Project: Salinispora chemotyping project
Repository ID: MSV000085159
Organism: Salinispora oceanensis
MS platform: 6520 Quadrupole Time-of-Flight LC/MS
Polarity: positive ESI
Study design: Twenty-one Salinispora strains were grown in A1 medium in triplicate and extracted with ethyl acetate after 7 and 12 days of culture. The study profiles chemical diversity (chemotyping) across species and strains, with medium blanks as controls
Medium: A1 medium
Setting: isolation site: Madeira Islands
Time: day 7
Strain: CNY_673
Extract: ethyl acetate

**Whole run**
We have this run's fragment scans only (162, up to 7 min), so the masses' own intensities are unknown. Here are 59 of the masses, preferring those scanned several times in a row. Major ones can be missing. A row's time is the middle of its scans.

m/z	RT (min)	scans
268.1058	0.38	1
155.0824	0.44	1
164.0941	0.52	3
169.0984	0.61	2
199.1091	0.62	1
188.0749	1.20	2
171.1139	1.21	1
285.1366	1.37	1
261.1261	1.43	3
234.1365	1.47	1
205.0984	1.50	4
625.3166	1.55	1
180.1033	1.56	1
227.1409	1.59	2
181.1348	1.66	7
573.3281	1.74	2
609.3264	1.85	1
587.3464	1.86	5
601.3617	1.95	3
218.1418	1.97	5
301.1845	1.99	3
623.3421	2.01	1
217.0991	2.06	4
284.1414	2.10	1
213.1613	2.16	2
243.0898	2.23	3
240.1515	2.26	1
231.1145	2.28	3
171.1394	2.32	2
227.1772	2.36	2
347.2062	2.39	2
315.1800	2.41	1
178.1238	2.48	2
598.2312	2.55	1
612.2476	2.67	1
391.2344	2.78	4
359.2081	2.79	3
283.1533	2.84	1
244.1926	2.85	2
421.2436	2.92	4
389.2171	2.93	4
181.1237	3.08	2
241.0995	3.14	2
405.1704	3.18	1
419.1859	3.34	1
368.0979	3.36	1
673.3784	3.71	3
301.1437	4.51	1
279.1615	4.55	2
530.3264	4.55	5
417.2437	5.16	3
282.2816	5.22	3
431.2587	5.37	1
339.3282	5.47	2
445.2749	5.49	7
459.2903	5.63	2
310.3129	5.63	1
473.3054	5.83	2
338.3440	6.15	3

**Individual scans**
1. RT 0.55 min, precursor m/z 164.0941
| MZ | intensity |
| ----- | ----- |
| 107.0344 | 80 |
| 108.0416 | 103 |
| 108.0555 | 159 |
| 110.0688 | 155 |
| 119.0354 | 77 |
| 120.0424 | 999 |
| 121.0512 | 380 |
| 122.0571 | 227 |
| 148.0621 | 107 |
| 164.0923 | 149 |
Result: [M+H]+ of C7H9N5, probably 6-dimethylaminopurine, CN(C)c1ncnc2nc[nH]c12. Estimated probability 0.70.
Assigned peaks: 107.0344 C4H3N4+; 108.0555 C5H6N3+; 119.0354 C5H3N4+; 120.0424 C5H4N4+•; 121.0512 C5H5N4+; 148.0621 C6H6N5+; 164.0923 C7H10N5+ precursor
Possible structures for C7H9N5 [M+H]+ (probability): 0.70 6-dimethylaminopurine, CN(C)c1ncnc2nc[nH]c12; 0.30 something else

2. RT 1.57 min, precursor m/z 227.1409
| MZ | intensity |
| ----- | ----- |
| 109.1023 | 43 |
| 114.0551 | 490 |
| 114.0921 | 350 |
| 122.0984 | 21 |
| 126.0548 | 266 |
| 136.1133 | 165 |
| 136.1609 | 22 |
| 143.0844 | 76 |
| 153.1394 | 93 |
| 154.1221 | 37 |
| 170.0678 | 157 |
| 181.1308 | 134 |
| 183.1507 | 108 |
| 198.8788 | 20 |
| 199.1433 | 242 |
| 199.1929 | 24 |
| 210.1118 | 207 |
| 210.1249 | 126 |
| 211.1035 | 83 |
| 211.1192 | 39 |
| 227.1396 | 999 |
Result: [M+H]+ of C11H18N2O3; a weak lead is cyclo(L-Leu-L-4-Hyp), CC(C)CC1NC(=O)C2CC(O)CN2C1=O or something close to it. Estimated probability 0.54. Class: Carboxylic acids and derivatives.
Assigned peaks: 114.0551 C5H8NO2+; 114.0921 C6H12NO+; 126.0548 C6H8NO2+; 153.1394 C9H17N2+; 154.1221 C9H16NO+; 170.0678 C7H10N2O3+•; 199.1433 C10H19N2O2+; 210.1118 C11H16NO3+; 227.1396 C11H19N2O3+ precursor
Possible structures for C11H18N2O3 [M+H]+ (probability): 0.13 cyclo(L-Leu-L-4-Hyp), CC(C)CC1NC(=O)C2CC(O)CN2C1=O; 0.06 CCC(C)C1NC(=O)C2CC(O)CN2C1=O; 0.81 something else

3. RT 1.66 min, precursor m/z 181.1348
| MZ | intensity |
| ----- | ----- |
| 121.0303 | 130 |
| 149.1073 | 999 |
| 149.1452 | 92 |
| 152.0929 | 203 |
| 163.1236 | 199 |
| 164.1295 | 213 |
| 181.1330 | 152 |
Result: Likely formula C10H16N2O ([M+H]+, ion C10H17N2O+). Estimated probability 0.92.
Assigned peaks: 149.1073 C9H13N2+; 152.0929 C8H12N2O+•; 163.1236 C10H15N2+; 164.1295 C10H16N2+•; 181.1330 C10H17N2O+ precursor

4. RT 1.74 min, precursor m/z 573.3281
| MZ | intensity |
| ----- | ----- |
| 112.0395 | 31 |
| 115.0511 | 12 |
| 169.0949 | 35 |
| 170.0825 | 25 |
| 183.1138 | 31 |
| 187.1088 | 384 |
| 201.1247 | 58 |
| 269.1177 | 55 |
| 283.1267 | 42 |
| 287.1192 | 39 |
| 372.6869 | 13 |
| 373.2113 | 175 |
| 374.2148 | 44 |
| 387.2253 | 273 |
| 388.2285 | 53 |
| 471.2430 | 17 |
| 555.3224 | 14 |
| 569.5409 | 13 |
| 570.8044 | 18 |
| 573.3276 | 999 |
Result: C25H44N6O9, [M+H]+: 1,11,21-trihydroxy-1,6,11,16,21,26-hexazacyclohentriacontane-2,5,12,15,22,25-hexone or an isomer (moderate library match). C1CCN(O)C(=O)CCC(=O)NCCCCN(O)C(=O)CCC(=O)NCCCCCN(O)C(=O)CCC(=O)NC1.
Assigned peaks: 183.1138 C9H15N2O2+; 187.1088 C8H15N2O3+; 201.1247 C12H15N3+•; 269.1177 C17H17O3+; 373.2113 C18H31NO7+•; 573.3276 C25H45N6O9+ precursor

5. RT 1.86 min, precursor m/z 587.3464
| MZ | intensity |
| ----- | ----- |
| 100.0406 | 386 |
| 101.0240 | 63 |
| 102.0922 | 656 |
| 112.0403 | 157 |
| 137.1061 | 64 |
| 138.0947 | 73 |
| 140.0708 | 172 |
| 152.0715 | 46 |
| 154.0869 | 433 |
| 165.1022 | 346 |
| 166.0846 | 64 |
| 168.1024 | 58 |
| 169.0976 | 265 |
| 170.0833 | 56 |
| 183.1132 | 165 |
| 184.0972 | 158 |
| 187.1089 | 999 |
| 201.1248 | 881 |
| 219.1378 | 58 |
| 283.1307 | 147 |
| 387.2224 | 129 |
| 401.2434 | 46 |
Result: [M+H]+ of C26H46N6O9, probably desmethylenylnocardamine, O=C1CCC(=O)N(O)CCCCCNC(=O)CCC(=O)N(O)CCCCNC(=O)CCC(=O)N(O)CCCCCN1. Estimated probability 0.86.
Assigned peaks: 101.0240 C4H5O3+; 102.0922 C5H12NO+; 112.0403 C5H6NO2+; 137.1061 C8H13N2+; 140.0708 C7H10NO2+; 152.0715 C8H10NO2+; 154.0869 C8H12NO2+; 165.1022 C9H13N2O+; 168.1024 C9H14NO2+; 169.0976 C8H13N2O2+; 183.1132 C9H15N2O2+; 184.0972 C9H14NO3+; 187.1089 C11H13N3+•; 201.1248 C12H15N3+•; 219.1378 C14H19O2+; 387.2224 C17H31N4O6+; 401.2434 C23H33N2O4+
Possible structures for C26H46N6O9 [M+H]+ (probability): 0.86 desmethylenylnocardamine, O=C1CCC(=O)N(O)CCCCCNC(=O)CCC(=O)N(O)CCCCNC(=O)CCC(=O)N(O)CCCCCN1; 0.14 something else

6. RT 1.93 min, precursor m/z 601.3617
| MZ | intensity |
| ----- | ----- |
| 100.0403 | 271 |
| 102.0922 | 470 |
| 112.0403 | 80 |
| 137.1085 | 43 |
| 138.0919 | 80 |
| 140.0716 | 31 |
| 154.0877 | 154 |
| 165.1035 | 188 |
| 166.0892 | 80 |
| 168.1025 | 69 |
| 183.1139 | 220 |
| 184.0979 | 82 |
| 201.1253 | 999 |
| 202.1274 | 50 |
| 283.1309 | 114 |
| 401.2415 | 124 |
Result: C27H48N6O9, seen as [M+H]+; assigned to deferrioxamine E, O=C1CCC(O)=NCCCCCN(O)C(=O)CCC(O)=NCCCCCN(O)C(=O)CCC(O)=NCCCCCN1O. Estimated probability 0.94.
Assigned peaks: 100.0403 C4H6NO2+; 102.0922 C5H12NO+; 112.0403 C5H6NO2+; 138.0919 C8H12NO+; 168.1025 C9H14NO2+; 183.1139 C9H15N2O2+; 201.1253 C12H15N3+•; 401.2415 C18H33N4O6+
Possible structures for C27H48N6O9 [M+H]+ (probability): 0.94 deferrioxamine E, O=C1CCC(O)=NCCCCCN(O)C(=O)CCC(O)=NCCCCCN(O)C(=O)CCC(O)=NCCCCCN1O; 0.06 something else

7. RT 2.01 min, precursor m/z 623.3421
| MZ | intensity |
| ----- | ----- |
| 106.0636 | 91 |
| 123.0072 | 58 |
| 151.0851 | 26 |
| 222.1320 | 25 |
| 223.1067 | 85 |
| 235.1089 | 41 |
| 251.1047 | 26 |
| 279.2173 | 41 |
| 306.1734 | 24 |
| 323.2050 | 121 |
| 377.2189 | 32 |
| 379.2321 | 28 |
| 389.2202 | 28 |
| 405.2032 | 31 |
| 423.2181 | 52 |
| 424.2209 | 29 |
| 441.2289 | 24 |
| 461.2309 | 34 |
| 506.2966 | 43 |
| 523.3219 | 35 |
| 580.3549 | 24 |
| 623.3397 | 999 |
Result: Comes out with scan 6, and the two masses fit one molecule, C27H48N6O9, as [M+H]+ there and [M+Na]+ here. [M+Na]+ of C27H48N6O9, probably deferrioxamine E, O=C1CCC(O)=NCCCCCN(O)C(=O)CCC(O)=NCCCCCN(O)C(=O)CCC(O)=NCCCCCN1O. Estimated probability 0.81. Class: Macrolactams.
Assigned peaks: 106.0636 C5H9NNa+; 223.1067 C11H15N2O3+; 306.1734 C9H25N5NaO5+; 623.3397 C27H48N6NaO9+ precursor
Possible structures for C27H48N6O9 [M+Na]+ (probability): 0.81 deferrioxamine E, O=C1CCC(O)=NCCCCCN(O)C(=O)CCC(O)=NCCCCCN(O)C(=O)CCC(O)=NCCCCCN1O; 0.19 something else

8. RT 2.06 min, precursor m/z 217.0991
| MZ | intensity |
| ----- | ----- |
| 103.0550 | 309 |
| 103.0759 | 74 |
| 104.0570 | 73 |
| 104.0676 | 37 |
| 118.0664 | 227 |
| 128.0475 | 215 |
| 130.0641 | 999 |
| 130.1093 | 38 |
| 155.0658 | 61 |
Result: Likely formula C12H12N2O2 ([M+H]+, ion C12H13N2O2+). This scan alone may not settle the call. Estimated probability 0.77.
Assigned peaks: 103.0550 C8H7+; 130.0641 C9H8N+

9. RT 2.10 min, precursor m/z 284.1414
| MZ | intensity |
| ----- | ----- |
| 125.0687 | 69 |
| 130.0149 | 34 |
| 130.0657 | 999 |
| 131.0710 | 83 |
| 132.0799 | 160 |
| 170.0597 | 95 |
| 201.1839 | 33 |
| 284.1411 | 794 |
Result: Putatively cyclo(L-Trp-L-Pro) (C16H17N3O2, [M+H]+): O=C1NC(Cc2c[nH]c3ccccc23)C(=O)N2CCCC12 Isomers are not excluded.
Assigned peaks: 130.0657 C9H8N+ indolylmethyl (quinolinium); 132.0799 C9H10N+ from *Cc1c[nH]c2ccccc12; 170.0597 C11H8NO+; 284.1411 C16H18N3O2+ precursor

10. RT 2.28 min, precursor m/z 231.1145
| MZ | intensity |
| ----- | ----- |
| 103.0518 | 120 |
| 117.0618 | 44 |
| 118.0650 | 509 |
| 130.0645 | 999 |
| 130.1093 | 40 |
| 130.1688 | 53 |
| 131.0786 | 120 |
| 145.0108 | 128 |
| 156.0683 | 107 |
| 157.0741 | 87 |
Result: Likely formula C13H14N2O2 ([M+H]+, ion C13H15N2O2+). This scan alone may not settle the call. Estimated probability 0.85.
Assigned peaks: 118.0650 C8H8N+; 130.0645 C9H8N+; 156.0683 C10H8N2+•
Possible structures for C13H14N2O2 [M+H]+ (probability): 0.20 CCOC(=O)C(C#N)=CC=C1C=CN(C)C=C1; 0.80 something else

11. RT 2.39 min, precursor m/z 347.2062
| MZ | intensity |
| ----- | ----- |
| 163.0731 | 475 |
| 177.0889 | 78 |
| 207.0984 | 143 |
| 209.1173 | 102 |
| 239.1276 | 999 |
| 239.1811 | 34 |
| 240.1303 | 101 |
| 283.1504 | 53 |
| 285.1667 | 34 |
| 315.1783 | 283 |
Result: [M+H]+ of C13H26N6O5; best candidate, uncertain: COCNc1nc(N(COC)COC)nc(N(COC)COC)n1. Estimated probability 0.68.
Assigned peaks: 163.0731 C6H7N6+; 177.0889 C7H9N6+; 207.0984 C7H15N2O5+; 239.1276 C11H17N3O3+•; 283.1504 C11H19N6O3+; 315.1783 C12H23N6O4+
Possible structures for C13H26N6O5 [M+H]+ (probability): 0.68 COCNc1nc(N(COC)COC)nc(N(COC)COC)n1; 0.32 something else

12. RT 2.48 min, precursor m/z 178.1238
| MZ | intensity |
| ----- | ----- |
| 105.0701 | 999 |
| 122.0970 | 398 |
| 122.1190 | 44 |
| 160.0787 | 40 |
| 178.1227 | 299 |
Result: Likely formula C11H15NO ([M+H]+, ion C11H16NO+). Estimated probability 0.95.
Assigned peaks: 105.0701 C8H9+; 122.0970 C8H12N+; 178.1227 C11H16NO+ precursor
Possible structures for C11H15NO [M+H]+ (probability): 0.12 N-Phenethylpropionamide, CCC(=O)NCCc1ccccc1; 0.88 something else

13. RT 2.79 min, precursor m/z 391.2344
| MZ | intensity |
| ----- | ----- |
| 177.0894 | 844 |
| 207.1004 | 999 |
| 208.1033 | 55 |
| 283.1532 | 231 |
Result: C15H30N6O6, seen as [M+H]+; assigned to Hexa(methoxymethyl)melamine, COCN(COC)c1nc(N(COC)COC)nc(N(COC)COC)n1. Estimated probability 0.95.
Assigned peaks: 283.1532 C13H21N3O4+•
Possible structures for C15H30N6O6 [M+H]+ (probability): 0.95 Hexa(methoxymethyl)melamine, COCN(COC)c1nc(N(COC)COC)nc(N(COC)COC)n1; 0.05 something else

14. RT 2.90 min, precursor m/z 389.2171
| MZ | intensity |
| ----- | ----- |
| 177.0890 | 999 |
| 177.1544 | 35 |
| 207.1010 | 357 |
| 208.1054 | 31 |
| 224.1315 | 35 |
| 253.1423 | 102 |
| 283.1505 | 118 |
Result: Likely formula C15H28N6O6 ([M+H]+, ion C15H29N6O6+). Estimated probability 0.87.
Assigned peaks: 177.0890 C7H9N6+; 283.1505 C11H19N6O3+
Possible structures for C15H28N6O6 [M+H]+ (probability): 0.10 COCN(COC)c1nc(N(COC)COC)nc(N2COC(C)OC2)n1; 0.03 COCN(COC)c1nc(N(COC)COC)nc(N(COC)C(C)=O)n1 (in silico); 0.87 something else

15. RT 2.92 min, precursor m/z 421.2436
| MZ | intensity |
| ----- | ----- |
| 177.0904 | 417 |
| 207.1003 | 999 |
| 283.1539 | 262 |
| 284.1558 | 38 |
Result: [M+H]+ of C16H32N6O7, probably COCOCN(COC)c1nc(N(COC)COC)nc(N(COC)COC)n1. Estimated probability 0.75. Class: Organonitrogen compounds.
Assigned peaks: 177.0904 C11H13O2+; 207.1003 C12H15O3+
Possible structures for C16H32N6O7 [M+H]+ (probability): 0.75 COCOCN(COC)c1nc(N(COC)COC)nc(N(COC)COC)n1; 0.25 something else

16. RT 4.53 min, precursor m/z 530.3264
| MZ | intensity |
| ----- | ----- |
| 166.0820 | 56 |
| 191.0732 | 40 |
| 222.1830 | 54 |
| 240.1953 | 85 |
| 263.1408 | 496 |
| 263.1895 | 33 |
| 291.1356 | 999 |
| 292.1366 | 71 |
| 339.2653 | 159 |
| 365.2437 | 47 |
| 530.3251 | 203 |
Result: Ion C23H45N7O5P+; neutral C23H44N7O5P, RDBE 6; structure open.

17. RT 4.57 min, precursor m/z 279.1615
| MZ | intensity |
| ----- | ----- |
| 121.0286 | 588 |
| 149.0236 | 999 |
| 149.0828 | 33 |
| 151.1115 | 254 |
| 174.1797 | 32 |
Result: [M+H]+ of C16H22O4; probably Dibutyl phthalate, CCCCOC(=O)c1ccccc1C(=O)OCCCC or a near isomer. Estimated probability 0.74. Class: Benzene and substituted derivatives.
Assigned peaks: 121.0286 C7H5O2+; 149.0236 C8H5O3+; 151.1115 C10H15O+

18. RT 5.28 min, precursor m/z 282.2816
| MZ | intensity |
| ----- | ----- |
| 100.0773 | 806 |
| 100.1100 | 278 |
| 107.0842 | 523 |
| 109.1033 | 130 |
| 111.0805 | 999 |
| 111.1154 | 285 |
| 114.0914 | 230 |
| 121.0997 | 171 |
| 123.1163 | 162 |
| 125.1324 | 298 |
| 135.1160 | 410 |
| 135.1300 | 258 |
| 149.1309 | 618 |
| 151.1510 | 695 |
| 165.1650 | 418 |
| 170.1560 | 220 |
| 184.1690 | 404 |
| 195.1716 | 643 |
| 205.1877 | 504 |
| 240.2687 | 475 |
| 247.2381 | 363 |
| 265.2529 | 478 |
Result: Tentatively the lipid FA 18:1 amide (C18H35NO, [M+H]+).

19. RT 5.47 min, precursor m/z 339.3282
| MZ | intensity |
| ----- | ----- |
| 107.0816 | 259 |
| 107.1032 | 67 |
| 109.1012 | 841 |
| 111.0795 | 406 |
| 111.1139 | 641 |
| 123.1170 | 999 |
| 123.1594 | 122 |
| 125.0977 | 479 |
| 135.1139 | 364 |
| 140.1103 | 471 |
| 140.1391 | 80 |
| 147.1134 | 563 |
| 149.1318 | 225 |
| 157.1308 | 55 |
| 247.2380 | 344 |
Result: Likely formula C22H42O2 ([M+H]+, ion C22H43O2+). Some main peaks are unassigned, so the spectrum may be mixed.

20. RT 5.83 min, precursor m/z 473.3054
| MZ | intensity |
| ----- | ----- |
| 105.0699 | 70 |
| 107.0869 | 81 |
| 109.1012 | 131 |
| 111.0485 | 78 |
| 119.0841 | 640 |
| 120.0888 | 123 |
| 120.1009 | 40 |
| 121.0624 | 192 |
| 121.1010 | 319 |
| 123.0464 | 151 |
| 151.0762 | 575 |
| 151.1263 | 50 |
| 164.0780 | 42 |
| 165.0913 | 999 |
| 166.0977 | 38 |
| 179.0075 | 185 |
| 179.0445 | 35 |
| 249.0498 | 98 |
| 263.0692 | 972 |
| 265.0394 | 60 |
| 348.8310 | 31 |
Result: [M+H]+ of C25H45O6P; a weak lead is Salinipostin A, CCCCCCCCCCCCCCCOP1(=O)OCC2COC(=O)C2=C(CCCC)O1 or something close to it. Estimated probability 0.54.
Assigned peaks: 105.0699 C8H9+; 109.1012 C8H13+; 119.0841 C9H11+; 121.1010 C9H13+; 151.0762 C9H11O2+; 165.0913 C10H13O2+; 263.0692 C10H16O6P+

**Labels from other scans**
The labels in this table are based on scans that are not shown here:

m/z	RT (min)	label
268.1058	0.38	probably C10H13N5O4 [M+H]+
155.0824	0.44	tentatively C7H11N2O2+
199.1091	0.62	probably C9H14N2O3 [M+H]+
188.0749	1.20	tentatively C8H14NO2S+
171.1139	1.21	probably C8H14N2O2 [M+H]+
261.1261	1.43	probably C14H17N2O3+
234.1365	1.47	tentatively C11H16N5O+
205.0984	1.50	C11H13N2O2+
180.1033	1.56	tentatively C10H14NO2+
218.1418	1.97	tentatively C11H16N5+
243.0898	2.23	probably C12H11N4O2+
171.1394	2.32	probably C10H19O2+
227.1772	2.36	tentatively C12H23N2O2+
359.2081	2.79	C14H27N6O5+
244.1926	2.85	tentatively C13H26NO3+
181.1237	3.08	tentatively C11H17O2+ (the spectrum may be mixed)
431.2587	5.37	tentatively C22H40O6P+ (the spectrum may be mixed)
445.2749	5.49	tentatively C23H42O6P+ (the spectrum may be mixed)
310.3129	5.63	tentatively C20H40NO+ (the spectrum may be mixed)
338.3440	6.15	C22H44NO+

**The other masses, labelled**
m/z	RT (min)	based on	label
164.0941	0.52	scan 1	likely 6-dimethylaminopurine, C7H9N5 [M+H]+
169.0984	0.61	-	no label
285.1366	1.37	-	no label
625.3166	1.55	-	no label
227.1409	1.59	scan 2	tentatively cyclo(L-Leu-L-4-Hyp) or an isomer, C11H18N2O3 [M+H]+
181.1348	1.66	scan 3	probably C10H16N2O [M+H]+
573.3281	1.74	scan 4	tentatively 1,11,21-trihydroxy-1,6,11,16,21,26-hexazacyclohentriacontane-2,5,12,15,22,25-hexone or an isomer, C25H44N6O9 [M+H]+
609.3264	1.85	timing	probably [M+Na]+ of the molecule that gives 587.3464 (likely desmethylenylnocardamine)
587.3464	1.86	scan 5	likely desmethylenylnocardamine, C26H46N6O9 [M+H]+
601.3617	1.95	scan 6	deferrioxamine E, C27H48N6O9 [M+H]+
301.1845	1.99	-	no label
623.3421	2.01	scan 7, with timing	probably [M+Na]+ of the molecule that gives 601.3617 (deferrioxamine E)
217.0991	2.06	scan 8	probably C12H12N2O2 [M+H]+
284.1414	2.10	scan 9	putatively cyclo(L-Trp-L-Pro), C16H17N3O2 [M+H]+
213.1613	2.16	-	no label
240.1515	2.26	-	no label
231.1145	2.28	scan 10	probably C13H14N2O2 [M+H]+
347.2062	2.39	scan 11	tentatively COCNc1nc(N(COC)COC)nc(N(COC)COC)n1, C13H26N6O5 [M+H]+, usually a lab contaminant
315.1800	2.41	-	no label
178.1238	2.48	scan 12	probably C11H15NO [M+H]+
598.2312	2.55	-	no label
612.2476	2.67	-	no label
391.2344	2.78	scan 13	Hexa(methoxymethyl)melamine, C15H30N6O6 [M+H]+, usually a lab contaminant
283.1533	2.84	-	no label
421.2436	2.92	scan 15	likely COCOCN(COC)c1nc(N(COC)COC)nc(N(COC)COC)n1, C16H32N6O7 [M+H]+, usually a lab contaminant
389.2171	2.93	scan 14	probably C15H28N6O6 [M+H]+
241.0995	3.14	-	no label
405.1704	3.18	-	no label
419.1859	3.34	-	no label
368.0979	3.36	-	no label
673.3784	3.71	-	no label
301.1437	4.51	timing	probably [M+Na]+ of the molecule that gives 279.1615 (likely Dibutyl phthalate or an isomer), usually a lab contaminant
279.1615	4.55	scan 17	likely Dibutyl phthalate or an isomer, C16H22O4 [M+H]+, usually a lab contaminant
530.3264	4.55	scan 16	C23H45N7O5P+
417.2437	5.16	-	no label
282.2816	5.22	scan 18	tentatively FA 18:1 amide, C18H35NO [M+H]+, usually a lab contaminant
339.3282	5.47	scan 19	probably C22H42O2 [M+H]+ (the spectrum may be mixed)
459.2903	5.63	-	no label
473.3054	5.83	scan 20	tentatively Salinipostin A or an isomer, C25H45O6P [M+H]+

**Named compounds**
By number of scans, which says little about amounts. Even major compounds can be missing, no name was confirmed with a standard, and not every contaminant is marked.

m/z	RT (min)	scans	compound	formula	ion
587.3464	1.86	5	likely desmethylenylnocardamine	C26H46N6O9	[M+H]+
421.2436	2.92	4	likely COCOCN(COC)c1nc(N(COC)COC)nc(N(COC)COC)n1, usually a lab contaminant	C16H32N6O7	[M+H]+
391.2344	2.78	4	Hexa(methoxymethyl)melamine, usually a lab contaminant	C15H30N6O6	[M+H]+
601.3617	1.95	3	deferrioxamine E	C27H48N6O9	[M+H]+
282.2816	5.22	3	tentatively FA 18:1 amide, usually a lab contaminant	C18H35NO	[M+H]+
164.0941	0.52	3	likely 6-dimethylaminopurine	C7H9N5	[M+H]+
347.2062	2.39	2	tentatively COCNc1nc(N(COC)COC)nc(N(COC)COC)n1, usually a lab contaminant	C13H26N6O5	[M+H]+
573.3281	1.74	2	tentatively 1,11,21-trihydroxy-1,6,11,16,21,26-hexazacyclohentriacontane-2,5,12,15,22,25-hexone or an isomer	C25H44N6O9	[M+H]+
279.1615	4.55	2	likely Dibutyl phthalate or an isomer, usually a lab contaminant	C16H22O4	[M+H]+
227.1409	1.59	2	tentatively cyclo(L-Leu-L-4-Hyp) or an isomer	C11H18N2O3	[M+H]+
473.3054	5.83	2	tentatively Salinipostin A or an isomer	C25H45O6P	[M+H]+
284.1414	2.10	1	putatively cyclo(L-Trp-L-Pro)	C16H17N3O2	[M+H]+